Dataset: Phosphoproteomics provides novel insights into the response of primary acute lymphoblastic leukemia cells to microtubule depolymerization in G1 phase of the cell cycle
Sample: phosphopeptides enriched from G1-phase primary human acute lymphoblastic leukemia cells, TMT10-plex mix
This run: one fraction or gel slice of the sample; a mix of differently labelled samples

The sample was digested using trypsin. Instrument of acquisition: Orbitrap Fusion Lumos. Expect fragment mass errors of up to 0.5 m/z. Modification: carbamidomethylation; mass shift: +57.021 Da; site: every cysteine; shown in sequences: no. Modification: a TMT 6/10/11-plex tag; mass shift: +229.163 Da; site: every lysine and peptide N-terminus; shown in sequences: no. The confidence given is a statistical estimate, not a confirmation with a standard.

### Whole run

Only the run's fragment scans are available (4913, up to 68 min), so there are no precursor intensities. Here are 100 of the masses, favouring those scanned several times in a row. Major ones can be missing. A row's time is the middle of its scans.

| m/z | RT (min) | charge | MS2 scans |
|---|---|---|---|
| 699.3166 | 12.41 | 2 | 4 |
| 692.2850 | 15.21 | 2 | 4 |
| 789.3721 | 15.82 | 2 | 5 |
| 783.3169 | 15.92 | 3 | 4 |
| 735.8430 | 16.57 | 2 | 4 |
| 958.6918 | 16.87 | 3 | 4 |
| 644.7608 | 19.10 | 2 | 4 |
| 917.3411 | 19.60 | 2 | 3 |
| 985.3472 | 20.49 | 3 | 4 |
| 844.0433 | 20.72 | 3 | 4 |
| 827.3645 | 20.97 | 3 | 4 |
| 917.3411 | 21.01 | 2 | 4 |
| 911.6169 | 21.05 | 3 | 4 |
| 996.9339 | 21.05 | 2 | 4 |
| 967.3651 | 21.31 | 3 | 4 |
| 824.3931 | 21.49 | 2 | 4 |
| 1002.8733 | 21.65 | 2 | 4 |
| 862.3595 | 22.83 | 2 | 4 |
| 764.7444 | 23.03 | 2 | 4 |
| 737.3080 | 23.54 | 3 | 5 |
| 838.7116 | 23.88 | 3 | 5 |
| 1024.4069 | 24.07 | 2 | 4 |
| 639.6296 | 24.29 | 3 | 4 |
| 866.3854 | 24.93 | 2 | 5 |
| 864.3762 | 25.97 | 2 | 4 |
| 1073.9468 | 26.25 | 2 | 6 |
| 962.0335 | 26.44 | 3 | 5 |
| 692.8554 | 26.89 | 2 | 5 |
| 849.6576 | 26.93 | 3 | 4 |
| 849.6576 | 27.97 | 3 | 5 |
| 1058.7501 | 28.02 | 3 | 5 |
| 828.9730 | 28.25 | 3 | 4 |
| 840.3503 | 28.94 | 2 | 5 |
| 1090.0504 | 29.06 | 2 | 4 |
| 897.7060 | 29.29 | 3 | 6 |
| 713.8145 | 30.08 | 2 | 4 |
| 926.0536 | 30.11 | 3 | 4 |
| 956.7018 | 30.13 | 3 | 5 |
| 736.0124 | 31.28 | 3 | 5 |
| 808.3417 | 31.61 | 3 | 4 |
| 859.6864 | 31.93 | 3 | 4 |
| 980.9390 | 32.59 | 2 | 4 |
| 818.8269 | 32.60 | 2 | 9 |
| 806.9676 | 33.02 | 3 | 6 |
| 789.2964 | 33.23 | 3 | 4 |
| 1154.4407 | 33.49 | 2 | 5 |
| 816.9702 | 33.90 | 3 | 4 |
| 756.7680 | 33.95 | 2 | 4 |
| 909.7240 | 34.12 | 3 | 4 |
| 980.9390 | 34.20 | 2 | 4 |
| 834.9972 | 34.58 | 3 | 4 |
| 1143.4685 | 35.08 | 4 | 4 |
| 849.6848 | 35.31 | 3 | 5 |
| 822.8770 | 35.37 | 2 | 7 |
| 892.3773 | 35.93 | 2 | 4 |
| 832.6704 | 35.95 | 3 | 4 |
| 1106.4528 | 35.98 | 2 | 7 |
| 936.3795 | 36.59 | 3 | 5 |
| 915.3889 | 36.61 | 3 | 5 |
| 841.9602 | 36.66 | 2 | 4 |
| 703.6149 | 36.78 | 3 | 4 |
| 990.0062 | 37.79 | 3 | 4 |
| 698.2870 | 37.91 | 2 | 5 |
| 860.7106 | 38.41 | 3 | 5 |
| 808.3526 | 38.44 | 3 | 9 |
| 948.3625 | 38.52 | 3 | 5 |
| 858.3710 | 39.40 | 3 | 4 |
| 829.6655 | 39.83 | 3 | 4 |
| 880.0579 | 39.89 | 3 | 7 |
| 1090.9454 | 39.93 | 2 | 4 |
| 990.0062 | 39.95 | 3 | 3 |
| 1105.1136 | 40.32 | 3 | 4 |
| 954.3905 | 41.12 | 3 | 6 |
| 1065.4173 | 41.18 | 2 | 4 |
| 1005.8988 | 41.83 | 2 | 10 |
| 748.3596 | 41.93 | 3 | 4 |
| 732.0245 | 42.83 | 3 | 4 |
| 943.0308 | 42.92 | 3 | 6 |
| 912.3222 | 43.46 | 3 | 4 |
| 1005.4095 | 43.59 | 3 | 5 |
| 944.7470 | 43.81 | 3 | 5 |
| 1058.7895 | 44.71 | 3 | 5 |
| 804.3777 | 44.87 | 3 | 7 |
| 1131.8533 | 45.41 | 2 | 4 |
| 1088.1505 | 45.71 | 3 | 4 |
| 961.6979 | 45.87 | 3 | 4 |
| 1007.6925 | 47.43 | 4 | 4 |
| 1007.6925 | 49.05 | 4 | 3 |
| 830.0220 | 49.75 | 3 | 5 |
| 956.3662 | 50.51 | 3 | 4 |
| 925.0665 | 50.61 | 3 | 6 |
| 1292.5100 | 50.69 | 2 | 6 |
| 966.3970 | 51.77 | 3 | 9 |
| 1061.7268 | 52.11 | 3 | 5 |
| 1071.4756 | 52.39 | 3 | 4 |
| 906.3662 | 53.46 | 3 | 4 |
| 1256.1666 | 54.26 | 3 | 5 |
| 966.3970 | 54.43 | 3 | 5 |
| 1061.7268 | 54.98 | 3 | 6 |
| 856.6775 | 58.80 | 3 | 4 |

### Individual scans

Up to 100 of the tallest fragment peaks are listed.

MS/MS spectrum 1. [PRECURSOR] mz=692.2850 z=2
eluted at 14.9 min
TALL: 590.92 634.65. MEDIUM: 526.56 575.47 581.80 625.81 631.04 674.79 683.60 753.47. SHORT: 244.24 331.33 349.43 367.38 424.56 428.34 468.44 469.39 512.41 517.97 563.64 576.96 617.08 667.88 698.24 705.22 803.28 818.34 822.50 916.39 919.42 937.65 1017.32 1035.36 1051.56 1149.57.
ID: HTLGDS(ph)DNES [0.99]
From: Ferritin heavy chain (FTH1, P02794)
Fragment ions: 367.38: b1, 468.44: b2, 526.56: b8-H3PO4^2, 563.64: b3-H2O, 575.47: b8^2, 590.92: b9-H3PO4^2, 631.04: y5, 683.60: parent-H2O^2, 705.22: y7-H3PO4, 753.47: b5, 803.28: y7, 818.34: y8-H3PO4, 822.50: b6-H3PO4, 919.42: y9-H3PO4, 937.65: b7-H3PO4, 1017.32: y9, 1035.36: b7, 1051.56: b8-H3PO4, 1149.57: b8

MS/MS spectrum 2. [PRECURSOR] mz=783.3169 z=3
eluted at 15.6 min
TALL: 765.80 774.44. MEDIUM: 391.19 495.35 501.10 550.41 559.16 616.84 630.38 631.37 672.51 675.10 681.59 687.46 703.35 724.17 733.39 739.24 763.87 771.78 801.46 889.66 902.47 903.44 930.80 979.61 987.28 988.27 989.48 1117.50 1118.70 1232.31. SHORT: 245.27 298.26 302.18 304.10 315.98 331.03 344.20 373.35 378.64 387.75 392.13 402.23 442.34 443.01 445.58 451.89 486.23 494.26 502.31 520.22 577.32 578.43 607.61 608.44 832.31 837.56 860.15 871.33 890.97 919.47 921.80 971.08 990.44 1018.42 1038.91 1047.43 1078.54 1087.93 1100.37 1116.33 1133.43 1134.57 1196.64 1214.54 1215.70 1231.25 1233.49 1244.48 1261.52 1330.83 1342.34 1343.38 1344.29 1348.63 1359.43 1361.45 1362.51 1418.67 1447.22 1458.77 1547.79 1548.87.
ID: GDVEGSQSQDEGEGS(ph)GESER [0.99]
From: Structural maintenance of chromosomes protein 3 (SMC3, Q9UQE7)
Fragment ions: 304.10: y2, 391.19: y3, 392.13: y3 M+1, 402.23: b2, 451.89: b7^2, 494.26: y9^2, 495.35: b8^2, 501.10: b3, 520.22: y4, 577.32: y5, 578.43: y5 M+1, 630.38: b4, 631.37: b4 M+1, 672.51: b11-H2O^2, 675.10: y13-H3PO4^2, 681.59: b11^2, 687.46: b5, 703.35: y7-H3PO4, 724.17: y13^2, 739.24: y14-H3PO4^2, 774.44: b6 or b13^2, 801.46: y7, 832.31: y8-H3PO4, 837.56: b15-H3PO4^2, 860.15: y16^2, 902.47: b7, 903.44: b7 M+1, 979.61: b17^2, 987.28: y9, 988.27: y9 M+1, 1018.42: y10-H3PO4, 1078.54: b19-H2O^2, 1116.33: y10, 1117.50: b9, 1133.43: y11-H3PO4, 1134.57: y11-H3PO4 M+1, 1231.25: y11, 1261.52: y12-H3PO4, 1348.63: y13-H3PO4, 1359.43: y12, 1361.45: b11, 1418.67: b12, 1547.79: b13, 1548.87: b13 M+1

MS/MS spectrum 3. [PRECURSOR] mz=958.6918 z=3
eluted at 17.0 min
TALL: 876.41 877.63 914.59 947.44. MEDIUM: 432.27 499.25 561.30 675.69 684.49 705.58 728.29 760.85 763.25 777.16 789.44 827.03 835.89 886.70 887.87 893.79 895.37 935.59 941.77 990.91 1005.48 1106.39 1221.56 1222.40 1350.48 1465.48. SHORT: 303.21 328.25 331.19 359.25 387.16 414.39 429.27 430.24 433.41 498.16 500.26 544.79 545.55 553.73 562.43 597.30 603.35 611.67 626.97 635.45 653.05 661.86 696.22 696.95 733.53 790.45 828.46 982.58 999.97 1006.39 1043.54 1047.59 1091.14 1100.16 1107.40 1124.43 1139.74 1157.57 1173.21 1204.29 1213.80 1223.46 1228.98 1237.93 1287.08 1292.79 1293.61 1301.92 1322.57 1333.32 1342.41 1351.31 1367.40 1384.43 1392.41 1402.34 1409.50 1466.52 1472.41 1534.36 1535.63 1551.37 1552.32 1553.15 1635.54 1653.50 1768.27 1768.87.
ID: EAS(ph)PSNS(ph)CQDSTDTESNNEEQR [0.65]; EAS(ph)PS(ph)NSCQDSTDTESNNEEQR [0.25]
From: DNA-binding protein Ikaros (IKZF1, Q13422)
Fragment ions (first sequence): 303.21: y2, 359.25: b1, 430.24: b2, 432.27: y3, 433.41: y3 M+1, 499.25: b3-H3PO4, 500.26: b3-H3PO4 M+1, 553.73: y9^2, 561.30: y4, 562.43: y4 M+1, 597.30: b3, 661.86: y11^2, 675.69: b9^2, 684.49: b10-H3PO4^2, 705.58: y12^2, 763.25: y13^2 or b5-H2O, 777.16: b11^2, 789.44: y6, 790.45: y6 M+1, 827.03: y14^2, 835.89: b13-H3PO4^2, 876.41: y7, 886.70: b14-H3PO4^2, 895.37: b6, 935.59: b14^2, 999.97: b15^2, 1005.48: y8, 1006.39: y8 M+1, 1043.54: b16^2, 1047.59: y17^2, 1106.39: y9, 1107.40: y9 M+1, 1124.43: b8-H3PO4, 1139.74: y19^2, 1157.57: b18^2, 1173.21: b19-H3PO4^2, 1221.56: y10, 1301.92: b21-H3PO4^2, 1322.57: y11, 1350.48: b9, 1351.31: b9 M+1, 1409.50: y12, 1465.48: b10, 1466.52: b10 M+1

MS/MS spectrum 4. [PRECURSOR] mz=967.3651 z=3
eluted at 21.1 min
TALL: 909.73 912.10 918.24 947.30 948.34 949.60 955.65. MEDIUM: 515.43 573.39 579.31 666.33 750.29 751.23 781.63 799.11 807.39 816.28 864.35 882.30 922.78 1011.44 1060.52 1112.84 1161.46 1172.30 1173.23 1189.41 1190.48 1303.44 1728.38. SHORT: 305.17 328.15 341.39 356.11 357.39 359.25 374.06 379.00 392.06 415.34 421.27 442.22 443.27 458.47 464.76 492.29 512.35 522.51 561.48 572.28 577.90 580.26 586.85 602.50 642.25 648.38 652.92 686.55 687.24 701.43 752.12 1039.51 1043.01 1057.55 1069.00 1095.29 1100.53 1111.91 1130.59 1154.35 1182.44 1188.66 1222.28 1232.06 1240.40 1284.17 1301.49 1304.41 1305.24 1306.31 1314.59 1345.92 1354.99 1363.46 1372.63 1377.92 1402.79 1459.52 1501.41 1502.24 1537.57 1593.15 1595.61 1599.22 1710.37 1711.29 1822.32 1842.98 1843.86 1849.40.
ID: EVDQDDEENS(ph)EEDEM(ox)DSGTM(ox)VR [0.99]
From: Serine/threonine-protein kinase 4 (STK4, Q13043)
Fragment ions: 359.25: b1, 421.27: y3, 458.47: b2, 464.76: y8^2, 573.39: b3, 579.31: y5, 580.26: y5 M+1, 648.38: y6-H2O, 666.33: y6, 701.43: b4, 750.29: y13-H3PO4^2, 751.23: b11-H3PO4^2, 781.63: y7, 799.11: y13^2, 807.39: y14-H3PO4^2, 816.28: b5, 922.78: b13^2, 1011.44: b15-H3PO4^2, 1039.51: y9-H2O, 1043.01: y17^2, 1057.55: y9, 1060.52: b7 or b15^2, 1069.00: b16-H3PO4^2, 1100.53: y18^2, 1112.84: b17-H3PO4^2, 1154.35: y10-H2O, 1161.46: b17^2, 1172.30: y10, 1173.23: y10 M+1, 1189.41: b8, 1190.48: b8 M+1, 1240.40: b19^2, 1301.49: y11, 1303.44: b9, 1304.41: b9 M+1, 1363.46: b21^2, 1372.63: b10-H3PO4

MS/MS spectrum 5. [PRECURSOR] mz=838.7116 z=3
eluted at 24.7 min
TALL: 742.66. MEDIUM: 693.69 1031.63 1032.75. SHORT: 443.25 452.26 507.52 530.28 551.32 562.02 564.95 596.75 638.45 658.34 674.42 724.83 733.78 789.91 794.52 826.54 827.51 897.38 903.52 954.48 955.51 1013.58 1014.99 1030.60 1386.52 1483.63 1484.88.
ID: VSEEQTQPPS(ph)PAGAGMSTAM(ox)GR [0.95]
From: Gamma-interferon-inducible protein 16 (IFI16, Q16666)
Fragment ions: 452.26: b6^2, 551.32: y5, 638.45: y6, 674.42: b4, 693.69: y14^2 or y15-H3PO4^2, 742.66: y15^2, 826.54: y8, 827.51: y8 M+1, 903.52: b6, 954.48: y10, 955.51: y10 M+1, 1013.58: b7-H2O, 1031.63: b7, 1032.75: b7 M+1, 1483.63: y15

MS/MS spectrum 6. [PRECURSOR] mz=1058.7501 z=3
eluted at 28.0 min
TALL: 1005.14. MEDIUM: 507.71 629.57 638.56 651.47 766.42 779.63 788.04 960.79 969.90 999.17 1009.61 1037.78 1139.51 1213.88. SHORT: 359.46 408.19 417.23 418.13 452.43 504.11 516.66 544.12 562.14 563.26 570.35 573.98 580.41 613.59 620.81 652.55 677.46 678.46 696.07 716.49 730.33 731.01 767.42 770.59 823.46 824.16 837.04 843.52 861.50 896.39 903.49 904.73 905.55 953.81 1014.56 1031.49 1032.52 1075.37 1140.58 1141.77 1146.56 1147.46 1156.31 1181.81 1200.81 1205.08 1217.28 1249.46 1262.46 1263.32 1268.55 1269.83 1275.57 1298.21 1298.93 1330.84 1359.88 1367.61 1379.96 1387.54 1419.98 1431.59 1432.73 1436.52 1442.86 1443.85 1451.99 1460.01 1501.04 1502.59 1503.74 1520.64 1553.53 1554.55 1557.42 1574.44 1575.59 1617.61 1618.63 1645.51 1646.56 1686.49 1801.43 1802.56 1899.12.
ID: EGM(ox)NPSYDEYADS(ph)DEDQHDAYLER [0.99]
From: FACT complex subunit SSRP1 (SSRP1, Q08945)
Fragment ions: 417.23: y3, 418.13: y3 M+1, 452.43: y7^2, 573.98: y9^2, 580.41: y4, 638.56: y10^2, 651.47: y5, 652.55: y5 M+1, 677.46: b4, 678.46: b4 M+1, 730.33: y12-H3PO4^2, 766.42: y6, 767.42: y6 M+1, 779.63: y12^2, 788.04: y13-H3PO4^2, 823.46: y14-H3PO4^2, 843.52: b6-H2O, 861.50: b6, 903.49: y7, 953.81: y15^2, 1009.61: y16-H2O^2, 1014.56: y8-NH3 or b15^2, 1031.49: y8, 1032.52: y8 M+1, 1139.51: b8, 1140.58: b8 M+1, 1146.56: y9, 1147.46: y9 M+1, 1205.08: b18^2, 1213.88: b19-H3PO4^2, 1249.46: y20^2, 1262.46: b19^2, 1268.55: b9, 1275.57: y10, 1431.59: b10, 1432.73: b10 M+1, 1451.99: b23-H3PO4^2, 1502.59: b11, 1503.74: b11 M+1, 1617.61: b12, 1618.63: b12 M+1

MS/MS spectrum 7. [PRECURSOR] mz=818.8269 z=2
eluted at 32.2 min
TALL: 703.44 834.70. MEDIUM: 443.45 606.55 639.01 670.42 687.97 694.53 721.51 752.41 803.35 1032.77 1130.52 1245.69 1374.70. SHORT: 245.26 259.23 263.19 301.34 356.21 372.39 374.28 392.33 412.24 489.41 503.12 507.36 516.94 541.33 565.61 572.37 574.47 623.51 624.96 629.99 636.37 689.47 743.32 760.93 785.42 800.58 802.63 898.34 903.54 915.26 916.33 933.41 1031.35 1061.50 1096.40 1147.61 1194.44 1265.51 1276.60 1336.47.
ID: AAAYDIS(ph)EDEED [0.99]
From: Choline-phosphate cytidylyltransferase A (PCYT1A, P49585)
Fragment ions: 245.26: y2-H2O, 263.19: y2, 301.34: b1, 372.39: b2, 374.28: y3-H2O, 392.33: y3, 443.45: b3, 507.36: y4, 606.55: b4, 636.37: y5, 639.01: b10-H3PO4^2, 703.44: b5-H2O, 721.51: b5, 785.42: y6-H2O, 803.35: y6, 834.70: b6, 898.34: y7-H2O, 903.54: b7-H3PO4, 916.33: y7, 933.41: y8-H3PO4, 1031.35: y8, 1032.77: b8-H3PO4, 1130.52: b8, 1147.61: b9-H3PO4, 1194.44: y9, 1245.69: b9, 1276.60: b10-H3PO4, 1374.70: b10

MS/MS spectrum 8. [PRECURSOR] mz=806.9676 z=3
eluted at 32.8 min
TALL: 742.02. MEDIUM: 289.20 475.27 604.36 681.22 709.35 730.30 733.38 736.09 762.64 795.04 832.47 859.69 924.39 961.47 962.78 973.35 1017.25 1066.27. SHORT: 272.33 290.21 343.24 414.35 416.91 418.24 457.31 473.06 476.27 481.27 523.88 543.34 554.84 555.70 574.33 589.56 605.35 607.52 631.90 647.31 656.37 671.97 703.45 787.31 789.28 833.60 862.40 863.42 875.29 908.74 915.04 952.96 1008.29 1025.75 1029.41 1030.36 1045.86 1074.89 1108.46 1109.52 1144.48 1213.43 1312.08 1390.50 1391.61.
ID: IACEEEFS(ph)DS(ph)EEEGEGGR [0.99]
From: Histone deacetylase 1 (HDAC1, Q13547)
Fragment ions: 289.20: y3, 343.24: b1, 414.35: b2, 418.24: y4, 457.31: y5-H2O, 475.27: y5, 476.27: y5 M+1, 574.33: b3, 604.36: y6, 605.35: y6 M+1, 656.37: y11^2, 681.22: y12-H3PO4^2, 703.45: b4, 733.38: y7, 795.04: b11-H3PO4^2, 832.47: b5, 833.60: b5 M+1, 859.69: b12-H3PO4^2, 862.40: y8, 863.42: y8 M+1, 961.47: b6, 1017.25: b15-H3PO4^2, 1029.41: y9, 1030.36: y9 M+1, 1066.27: b15^2, 1108.46: b7, 1109.52: b7 M+1, 1144.48: y10, 1213.43: y11-H3PO4, 1390.50: b9, 1391.61: b9 M+1

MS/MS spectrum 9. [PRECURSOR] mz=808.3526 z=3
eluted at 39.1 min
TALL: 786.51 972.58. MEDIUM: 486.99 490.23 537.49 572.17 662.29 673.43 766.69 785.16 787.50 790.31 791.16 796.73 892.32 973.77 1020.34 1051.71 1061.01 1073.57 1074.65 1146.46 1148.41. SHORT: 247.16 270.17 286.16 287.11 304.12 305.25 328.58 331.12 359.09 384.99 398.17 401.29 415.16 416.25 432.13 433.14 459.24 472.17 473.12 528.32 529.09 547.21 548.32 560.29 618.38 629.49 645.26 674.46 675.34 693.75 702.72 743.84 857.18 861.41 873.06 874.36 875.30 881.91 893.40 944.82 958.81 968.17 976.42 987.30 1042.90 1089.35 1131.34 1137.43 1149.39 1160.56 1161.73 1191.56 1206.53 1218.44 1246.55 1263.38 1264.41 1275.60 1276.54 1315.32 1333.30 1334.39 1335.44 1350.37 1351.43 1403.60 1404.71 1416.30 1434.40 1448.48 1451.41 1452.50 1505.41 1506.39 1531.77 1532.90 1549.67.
ID: DNLTLWTSDQQDDDGGEGNN [0.99]
From: 14-3-3 protein gamma (YWHAG, P61981)
Fragment ions: 247.16: y2, 286.16: y3-H2O, 287.11: y3-NH3, 304.12: y3, 416.25: y4-NH3, 459.24: b2, 472.17: y5-H2O, 486.99: b6^2, 490.23: y5, 537.49: b7^2, 547.21: y6, 645.26: y7-NH3, 662.29: y7, 673.43: b4, 674.46: b4 M+1, 766.69: b11^2, 786.51: b5, 787.50: b5 M+1, 874.36: y9-H2O, 875.30: y9-NH3, 892.32: y9, 893.40: y9 M+1, 972.58: b6, 973.77: b6 M+1, 1020.34: y10, 1051.71: b17-H2O^2, 1073.57: b7, 1074.65: b7 M+1, 1146.46: b19^2, 1148.41: y11, 1149.39: y11 M+1, 1160.56: b8, 1161.73: b8 M+1, 1263.38: y12, 1264.41: y12 M+1, 1275.60: b9, 1276.54: b9 M+1, 1403.60: b10, 1404.71: b10 M+1, 1531.77: b11, 1532.90: b11 M+1

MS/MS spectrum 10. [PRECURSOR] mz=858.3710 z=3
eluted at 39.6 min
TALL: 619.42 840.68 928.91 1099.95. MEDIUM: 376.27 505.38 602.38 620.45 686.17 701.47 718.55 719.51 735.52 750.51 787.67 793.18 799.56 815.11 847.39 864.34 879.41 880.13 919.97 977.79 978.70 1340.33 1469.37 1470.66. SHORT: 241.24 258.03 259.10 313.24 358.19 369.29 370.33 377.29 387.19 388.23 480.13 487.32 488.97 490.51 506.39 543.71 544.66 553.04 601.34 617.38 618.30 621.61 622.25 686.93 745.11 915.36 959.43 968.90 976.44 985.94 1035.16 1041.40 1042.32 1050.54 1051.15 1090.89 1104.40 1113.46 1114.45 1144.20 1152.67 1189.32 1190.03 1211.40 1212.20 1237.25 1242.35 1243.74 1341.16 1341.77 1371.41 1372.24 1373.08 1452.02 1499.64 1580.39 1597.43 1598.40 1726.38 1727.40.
ID: FLET(ph)DS(ph)EEEQEEVNEK [0.99]
From: Nucleolar protein 8 (NOL8, Q76FK4)
Fragment ions: 376.27: y1, 487.32: y2-H2O, 488.97: y6^2, 490.51: b2, 505.38: y2, 506.39: y2 M+1, 553.04: y7^2, 602.38: y3-NH3 or b3-NH3, 617.38: y8^2, 619.42: y3 or b3, 686.17: b9-H3PO4^2, 701.47: y4-NH3, 718.55: y4, 719.51: y4 M+1, 735.52: b9^2, 750.51: b10-H3PO4^2, 799.56: b10^2, 815.11: b11-H3PO4^2, 847.39: y5, 879.41: b12-H3PO4^2, 915.36: b5, 976.44: y6, 977.79: y13^2 or b13^2, 985.94: b14-H3PO4^2, 1042.32: y14^2, 1113.46: b7-H3PO4, 1114.45: b7-H3PO4 M+1, 1211.40: b7, 1340.33: b8, 1341.16: b8 M+1, 1469.37: b9, 1499.64: b10-H3PO4

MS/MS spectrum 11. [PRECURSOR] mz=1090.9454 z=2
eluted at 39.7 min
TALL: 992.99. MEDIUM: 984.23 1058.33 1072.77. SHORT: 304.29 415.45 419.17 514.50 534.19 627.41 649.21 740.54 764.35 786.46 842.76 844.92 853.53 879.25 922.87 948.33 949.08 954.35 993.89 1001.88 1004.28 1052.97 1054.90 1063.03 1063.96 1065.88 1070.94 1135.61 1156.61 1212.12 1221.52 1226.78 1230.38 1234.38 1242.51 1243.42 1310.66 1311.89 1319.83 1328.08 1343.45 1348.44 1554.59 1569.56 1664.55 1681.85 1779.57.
ID: GQVIIIS(ph)DS(ph)DDDDDER [0.99]
From: Probable helicase senataxin (SETX, Q7Z333)
Fragment ions: 419.17: y3, 514.50: b3, 627.41: b4, 649.21: y5, 740.54: b5, 764.35: y6, 853.53: b6, 879.25: y7, 948.33: y8-H3PO4, 1135.61: b8, 1230.38: y10-H3PO4, 1319.83: b10-H3PO4, 1343.45: y11-H3PO4, 1569.56: y13-H3PO4, 1664.55: b13-H3PO4, 1779.57: b14-H3PO4

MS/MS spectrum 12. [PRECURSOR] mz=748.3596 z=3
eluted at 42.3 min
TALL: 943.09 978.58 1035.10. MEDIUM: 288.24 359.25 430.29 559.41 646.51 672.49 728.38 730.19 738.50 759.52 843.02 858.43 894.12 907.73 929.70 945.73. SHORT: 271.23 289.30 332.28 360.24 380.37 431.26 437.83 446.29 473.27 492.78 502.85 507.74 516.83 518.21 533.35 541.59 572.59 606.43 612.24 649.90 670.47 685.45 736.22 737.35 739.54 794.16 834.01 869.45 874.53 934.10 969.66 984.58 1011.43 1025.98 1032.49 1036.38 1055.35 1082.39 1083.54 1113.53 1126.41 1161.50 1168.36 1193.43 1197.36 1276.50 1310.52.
ID: SESLIDASEDS(ph)QLEAAIR [0.99]
From: UBX domain-containing protein 7 (UBXN7, O94888)
Fragment ions: 288.24: y2, 359.25: y3, 360.24: y3 M+1, 430.29: y4, 431.26: y4 M+1, 446.29: b2, 492.78: y9-H3PO4^2, 533.35: b3, 559.41: y5, 606.43: y10^2, 646.51: b4, 649.90: y11^2, 672.49: y6, 685.45: y12^2, 759.52: b5, 794.16: b13-H3PO4^2, 834.01: b13-H2O^2, 843.02: b13^2, 858.43: b14-H3PO4^2, 869.45: y8-H3PO4, 874.53: b6, 894.12: b15-H3PO4^2, 907.73: b14^2, 929.70: b16-H3PO4^2, 934.10: b15-H2O^2, 943.09: b15^2, 945.73: b7, 969.66: b16-H2O^2, 978.58: b16^2, 984.58: y9-H3PO4, 1032.49: b8, 1035.10: b17^2, 1113.53: y10-H3PO4, 1161.50: b9

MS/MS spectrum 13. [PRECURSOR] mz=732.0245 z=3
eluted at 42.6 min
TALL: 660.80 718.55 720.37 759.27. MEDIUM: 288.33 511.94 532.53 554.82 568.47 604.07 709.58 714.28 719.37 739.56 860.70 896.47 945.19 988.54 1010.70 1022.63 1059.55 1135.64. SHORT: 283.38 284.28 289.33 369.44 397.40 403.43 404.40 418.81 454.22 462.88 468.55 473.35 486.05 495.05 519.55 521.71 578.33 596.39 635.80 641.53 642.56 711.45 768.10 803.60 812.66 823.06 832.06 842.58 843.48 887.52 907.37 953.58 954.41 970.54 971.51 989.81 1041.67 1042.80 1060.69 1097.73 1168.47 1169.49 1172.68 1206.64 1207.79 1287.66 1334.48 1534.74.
ID: SSS(ph)PAPADIAQTVQEDLR [0.85]; S(ph)SSPAPADIAQTVQEDLR [0.10]; SS(ph)SPAPADIAQTVQEDLR [0.05]
From: Ras GTPase-activating protein-binding protein 1 (G3BP1, Q13283)
Fragment ions (first sequence): 288.33: y2, 403.43: y3, 473.35: b3-H3PO4, 495.05: y8^2, 511.94: b8^2, 519.55: b9-H3PO4^2, 532.53: y4, 554.82: b10-H3PO4^2, 568.47: b9^2, 604.07: b10^2, 641.53: b5-H3PO4, 660.80: y5, 709.58: b12-H2O^2, 718.55: b12^2, 739.56: b5, 759.27: b13-H2O^2 or y6, 768.10: b13^2, 803.60: y15-H2O^2, 823.06: b14-H2O^2, 832.06: b14^2, 842.58: y7-H2O, 843.48: y7-H2O M+1, 860.70: y7, 945.19: b16-H2O^2, 954.41: b16^2, 970.54: y8-H2O, 971.51: y8-H2O M+1, 988.54: y8, 1010.70: b17^2, 1022.63: b8, 1041.67: y9-H2O, 1042.80: y9-H2O M+1, 1059.55: y9, 1060.69: y9 M+1, 1135.64: b9, 1206.64: b10, 1207.79: b10 M+1

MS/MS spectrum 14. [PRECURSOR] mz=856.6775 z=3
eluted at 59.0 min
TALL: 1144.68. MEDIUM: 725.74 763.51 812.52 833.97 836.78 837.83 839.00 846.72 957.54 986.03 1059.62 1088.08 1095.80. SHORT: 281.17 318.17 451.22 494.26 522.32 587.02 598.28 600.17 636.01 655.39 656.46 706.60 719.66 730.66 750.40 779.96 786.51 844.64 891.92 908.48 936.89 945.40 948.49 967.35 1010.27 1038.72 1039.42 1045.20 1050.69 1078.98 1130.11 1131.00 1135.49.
ID: KEES(ph)EES(ph)DDDMGFGLFD [0.99]
From: Large ribosomal subunit protein P2 (RPLP2, P05387) (or a close relative)
Fragment ions: 281.17: y2, 451.22: y4, 522.32: b5-H3PO4^2, 587.02: b6-H3PO4^2, 598.28: y5, 636.01: b6^2, 655.39: y6, 656.46: y6 M+1, 786.51: y7, 891.92: b10^2, 908.48: b11-H3PO4^2, 936.89: b12-H3PO4^2, 948.49: b11-H2O^2, 957.54: b11^2, 986.03: b12^2, 1059.62: b13^2, 1088.08: b14^2, 1095.80: b15-H3PO4^2, 1135.49: b15-H2O^2, 1144.68: b15^2

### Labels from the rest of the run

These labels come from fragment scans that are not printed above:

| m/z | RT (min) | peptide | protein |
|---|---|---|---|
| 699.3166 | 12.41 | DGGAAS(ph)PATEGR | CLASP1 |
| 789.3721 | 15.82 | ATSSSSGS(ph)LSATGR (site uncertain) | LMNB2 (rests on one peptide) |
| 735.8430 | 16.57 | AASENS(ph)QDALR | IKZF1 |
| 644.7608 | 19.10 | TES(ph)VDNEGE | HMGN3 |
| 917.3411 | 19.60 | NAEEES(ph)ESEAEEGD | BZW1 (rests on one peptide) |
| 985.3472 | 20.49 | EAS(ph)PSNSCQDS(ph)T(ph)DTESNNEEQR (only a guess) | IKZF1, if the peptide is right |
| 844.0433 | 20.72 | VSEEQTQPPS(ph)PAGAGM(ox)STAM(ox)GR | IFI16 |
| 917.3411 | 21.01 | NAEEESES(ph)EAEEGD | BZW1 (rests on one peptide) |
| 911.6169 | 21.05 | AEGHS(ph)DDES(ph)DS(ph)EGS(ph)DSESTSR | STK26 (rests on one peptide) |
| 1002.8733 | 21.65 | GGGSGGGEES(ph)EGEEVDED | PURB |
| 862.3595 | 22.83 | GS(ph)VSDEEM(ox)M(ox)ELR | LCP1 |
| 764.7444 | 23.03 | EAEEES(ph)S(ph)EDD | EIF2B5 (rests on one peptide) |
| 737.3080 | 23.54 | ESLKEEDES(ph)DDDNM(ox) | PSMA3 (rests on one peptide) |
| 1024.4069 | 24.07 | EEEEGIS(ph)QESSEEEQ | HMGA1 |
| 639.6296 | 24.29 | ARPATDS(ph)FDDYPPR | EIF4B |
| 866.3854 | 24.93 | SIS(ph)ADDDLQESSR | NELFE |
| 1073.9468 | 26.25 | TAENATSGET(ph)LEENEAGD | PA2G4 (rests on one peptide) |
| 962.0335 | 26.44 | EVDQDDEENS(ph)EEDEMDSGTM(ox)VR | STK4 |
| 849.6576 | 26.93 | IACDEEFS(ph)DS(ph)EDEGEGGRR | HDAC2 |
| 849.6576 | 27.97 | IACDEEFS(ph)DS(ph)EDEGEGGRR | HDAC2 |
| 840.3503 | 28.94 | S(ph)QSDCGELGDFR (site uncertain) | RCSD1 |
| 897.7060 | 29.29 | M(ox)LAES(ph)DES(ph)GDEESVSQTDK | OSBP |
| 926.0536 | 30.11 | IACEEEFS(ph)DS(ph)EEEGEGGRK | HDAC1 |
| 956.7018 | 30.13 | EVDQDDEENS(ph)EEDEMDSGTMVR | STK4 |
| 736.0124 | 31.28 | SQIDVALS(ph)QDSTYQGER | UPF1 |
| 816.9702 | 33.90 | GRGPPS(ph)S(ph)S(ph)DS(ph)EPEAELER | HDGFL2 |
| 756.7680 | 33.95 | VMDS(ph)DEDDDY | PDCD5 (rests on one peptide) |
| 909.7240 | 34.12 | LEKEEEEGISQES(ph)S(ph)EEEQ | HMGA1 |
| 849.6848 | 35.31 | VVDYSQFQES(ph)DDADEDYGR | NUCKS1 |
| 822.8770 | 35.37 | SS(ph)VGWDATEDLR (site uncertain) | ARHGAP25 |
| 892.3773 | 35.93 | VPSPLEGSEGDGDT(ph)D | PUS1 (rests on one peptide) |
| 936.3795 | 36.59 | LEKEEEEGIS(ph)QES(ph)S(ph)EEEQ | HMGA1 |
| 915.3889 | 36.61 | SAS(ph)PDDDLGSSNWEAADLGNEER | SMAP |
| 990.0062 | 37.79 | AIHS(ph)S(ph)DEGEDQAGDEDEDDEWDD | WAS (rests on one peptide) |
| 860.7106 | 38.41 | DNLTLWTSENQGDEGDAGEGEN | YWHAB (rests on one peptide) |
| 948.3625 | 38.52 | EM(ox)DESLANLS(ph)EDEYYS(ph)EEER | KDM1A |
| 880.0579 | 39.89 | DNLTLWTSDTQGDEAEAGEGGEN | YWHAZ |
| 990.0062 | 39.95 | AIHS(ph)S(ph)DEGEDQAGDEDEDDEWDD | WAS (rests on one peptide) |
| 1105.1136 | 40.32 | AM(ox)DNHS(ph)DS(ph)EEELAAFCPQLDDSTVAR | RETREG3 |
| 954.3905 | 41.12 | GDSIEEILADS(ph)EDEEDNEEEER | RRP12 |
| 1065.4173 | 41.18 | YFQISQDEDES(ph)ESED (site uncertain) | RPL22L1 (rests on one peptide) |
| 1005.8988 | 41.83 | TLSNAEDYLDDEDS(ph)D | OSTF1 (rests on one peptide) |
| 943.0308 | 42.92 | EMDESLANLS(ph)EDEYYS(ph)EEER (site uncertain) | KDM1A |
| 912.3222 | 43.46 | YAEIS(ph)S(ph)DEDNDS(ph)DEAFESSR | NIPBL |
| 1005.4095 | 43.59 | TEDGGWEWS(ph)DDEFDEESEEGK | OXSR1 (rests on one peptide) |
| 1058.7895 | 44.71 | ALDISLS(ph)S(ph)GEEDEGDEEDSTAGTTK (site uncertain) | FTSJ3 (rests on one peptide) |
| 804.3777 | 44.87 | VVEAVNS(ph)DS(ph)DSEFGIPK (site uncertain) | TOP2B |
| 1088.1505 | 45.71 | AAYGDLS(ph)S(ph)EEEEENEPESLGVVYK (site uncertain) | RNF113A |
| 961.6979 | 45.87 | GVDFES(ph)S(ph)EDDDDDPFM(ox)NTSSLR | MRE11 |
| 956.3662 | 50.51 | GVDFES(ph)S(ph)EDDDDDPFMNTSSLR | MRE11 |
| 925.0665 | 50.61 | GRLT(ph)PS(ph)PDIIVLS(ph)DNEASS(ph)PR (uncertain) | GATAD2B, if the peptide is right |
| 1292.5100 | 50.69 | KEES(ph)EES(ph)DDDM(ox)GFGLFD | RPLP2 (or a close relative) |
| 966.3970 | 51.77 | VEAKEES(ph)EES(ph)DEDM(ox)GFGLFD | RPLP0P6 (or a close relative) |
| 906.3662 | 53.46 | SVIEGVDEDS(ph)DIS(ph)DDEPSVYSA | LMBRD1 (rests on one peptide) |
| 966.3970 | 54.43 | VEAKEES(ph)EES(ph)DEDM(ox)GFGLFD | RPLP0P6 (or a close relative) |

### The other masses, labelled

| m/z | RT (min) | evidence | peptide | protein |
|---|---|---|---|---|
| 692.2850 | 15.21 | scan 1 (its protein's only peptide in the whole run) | HTLGDS(ph)DNES | FTH1 (rests on one peptide) |
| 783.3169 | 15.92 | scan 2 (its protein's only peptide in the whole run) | GDVEGSQSQDEGEGS(ph)GESER | SMC3 (rests on one peptide) |
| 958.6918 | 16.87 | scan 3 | EAS(ph)PSNS(ph)CQDSTDTESNNEEQR (site uncertain) | IKZF1 |
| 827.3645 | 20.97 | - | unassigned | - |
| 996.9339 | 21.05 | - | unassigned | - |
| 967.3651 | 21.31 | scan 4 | EVDQDDEENS(ph)EEDEM(ox)DSGTM(ox)VR | STK4 |
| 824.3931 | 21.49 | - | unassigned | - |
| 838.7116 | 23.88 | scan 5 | VSEEQTQPPS(ph)PAGAGMSTAM(ox)GR | IFI16 |
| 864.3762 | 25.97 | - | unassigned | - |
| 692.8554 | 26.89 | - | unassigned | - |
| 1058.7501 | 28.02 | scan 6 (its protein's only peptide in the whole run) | EGM(ox)NPSYDEYADS(ph)DEDQHDAYLER | SSRP1 (rests on one peptide) |
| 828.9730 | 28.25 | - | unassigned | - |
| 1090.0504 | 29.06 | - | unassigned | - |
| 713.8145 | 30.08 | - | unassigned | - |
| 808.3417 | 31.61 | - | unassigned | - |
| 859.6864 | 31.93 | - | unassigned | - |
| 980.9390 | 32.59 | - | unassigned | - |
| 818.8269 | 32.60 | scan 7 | AAAYDIS(ph)EDEED | PCYT1A |
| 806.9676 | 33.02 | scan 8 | IACEEEFS(ph)DS(ph)EEEGEGGR | HDAC1 |
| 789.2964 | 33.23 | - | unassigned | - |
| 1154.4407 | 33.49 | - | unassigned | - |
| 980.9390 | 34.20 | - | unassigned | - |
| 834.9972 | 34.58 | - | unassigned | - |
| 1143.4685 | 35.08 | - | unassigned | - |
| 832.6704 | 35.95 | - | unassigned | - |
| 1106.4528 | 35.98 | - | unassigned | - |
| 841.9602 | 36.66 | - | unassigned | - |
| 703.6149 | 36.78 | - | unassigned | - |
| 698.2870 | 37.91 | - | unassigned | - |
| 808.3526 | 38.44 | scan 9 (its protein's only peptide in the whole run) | DNLTLWTSDQQDDDGGEGNN | YWHAG (rests on one peptide) |
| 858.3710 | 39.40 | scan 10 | FLET(ph)DS(ph)EEEQEEVNEK | NOL8 |
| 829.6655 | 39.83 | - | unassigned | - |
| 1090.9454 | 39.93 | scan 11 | GQVIIIS(ph)DS(ph)DDDDDER | SETX |
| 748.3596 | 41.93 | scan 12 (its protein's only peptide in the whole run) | SESLIDASEDS(ph)QLEAAIR | UBXN7 (rests on one peptide) |
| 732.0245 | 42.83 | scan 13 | SSS(ph)PAPADIAQTVQEDLR (site uncertain) | G3BP1 |
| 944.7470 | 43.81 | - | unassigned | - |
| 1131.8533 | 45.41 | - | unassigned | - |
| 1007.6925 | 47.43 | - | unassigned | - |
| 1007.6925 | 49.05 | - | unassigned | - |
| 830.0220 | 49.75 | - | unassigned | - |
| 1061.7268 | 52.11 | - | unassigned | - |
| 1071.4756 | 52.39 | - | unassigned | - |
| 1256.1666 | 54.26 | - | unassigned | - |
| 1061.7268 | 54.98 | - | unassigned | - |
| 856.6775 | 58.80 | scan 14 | KEES(ph)EES(ph)DDDMGFGLFD | RPLP2 (or a close relative) |

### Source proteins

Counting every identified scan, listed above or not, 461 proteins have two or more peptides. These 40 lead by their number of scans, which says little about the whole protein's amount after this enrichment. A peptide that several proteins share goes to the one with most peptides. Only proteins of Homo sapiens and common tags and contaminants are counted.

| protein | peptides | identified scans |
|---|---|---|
| Eukaryotic translation initiation factor 4B (EIF4B, P23588) | 5 | 104 |
| Serine/arginine repetitive matrix protein 2 (SRRM2, Q9UQ35) | 41 | 76 |
| DNA topoisomerase 2-beta (TOP2B, Q02880) | 11 | 46 |
| Nuclear ubiquitous casein and cyclin-dependent kinase substrate 1 (NUCKS1, Q9H1E3) | 10 | 44 |
| Large ribosomal subunit protein P2 (RPLP2, P05387) (or a close relative) | 2 | 38 |
| High mobility group protein HMG-I/HMG-Y (HMGA1, P17096) | 4 | 36 |
| Plastin-2 (LCP1, P13796) | 4 | 30 |
| Microfibrillar-associated protein 1 (MFAP1, P55081) | 5 | 26 |
| CapZ-interacting protein (RCSD1, Q6JBY9) | 8 | 24 |
| Histone deacetylase 1 (HDAC1, Q13547) | 4 | 24 |
| Serine/arginine repetitive matrix protein 1 (SRRM1, Q8IYB3) | 12 | 23 |
| Lysine-specific histone demethylase 1A (KDM1A, O60341) | 3 | 23 |
| Rho GTPase-activating protein 25 (ARHGAP25, P42331) | 6 | 22 |
| Histone deacetylase 2 (HDAC2, Q92769) | 4 | 20 |
| DNA-binding protein Ikaros (IKZF1, Q13422) | 5 | 19 |
| 28 kDa heat- and acid-stable phosphoprotein (PDAP1, Q13442) | 3 | 19 |
| Choline-phosphate cytidylyltransferase A (PCYT1A, P49585) | 2 | 19 |
| Serine/threonine-protein kinase 4 (STK4, Q13043) | 2 | 18 |
| Putative ribosomal protein uL10-like (RPLP0P6, Q8NHW5) (or a close relative) | 2 | 18 |
| Protein IWS1 homolog (IWS1, Q96ST2) | 11 | 17 |
| Biorientation of chromosomes in cell division protein 1-like 1 (BOD1L1, Q8NFC6) | 5 | 17 |
| Protein NDRG1 (NDRG1, Q92597) | 2 | 17 |
| Apoptotic chromatin condensation inducer in the nucleus (ACIN1, Q9UKV3) | 12 | 16 |
| Oxysterol-binding protein 1 (OSBP, P22059) | 3 | 16 |
| Transcriptional repressor p66-beta (GATAD2B, Q8WXI9) | 2 | 16 |
| GRB2-associated-binding protein 1 (GAB1, Q13480) | 6 | 15 |
| Sister chromatid cohesion protein PDS5 homolog B (PDS5B, Q9NTI5) | 5 | 15 |
| Lamina-associated polypeptide 2, isoforms beta/gamma (TMPO, P42167) | 4 | 15 |
| Double-strand break repair protein MRE11 (MRE11, P49959) | 3 | 15 |
| Thyroid hormone receptor-associated protein 3 (THRAP3, Q9Y2W1) | 8 | 13 |
| Transcriptional regulator ATRX (ATRX, P46100) | 8 | 13 |
| Bcl-2-associated transcription factor 1 (BCLAF1, Q9NYF8) | 7 | 13 |
| RNA-binding protein 10 (RBM10, P98175) | 5 | 13 |
| SAM and SH3 domain-containing protein 3 (SASH3, O75995) | 2 | 13 |
| B-lymphocyte antigen CD19 (CD19, P15391) | 2 | 13 |
| Isoform 2 of TBC1 domain family member 4 (TBC1D4, O60343-2) | 5 | 12 |
| Formin-binding protein 1 (FNBP1, Q96RU3) | 4 | 12 |
| Small acidic protein (SMAP, O00193) | 3 | 12 |
| Reticulophagy regulator 3 (RETREG3, Q86VR2) | 3 | 12 |
| 14-3-3 protein zeta/delta (YWHAZ, P63104) | 3 | 12 |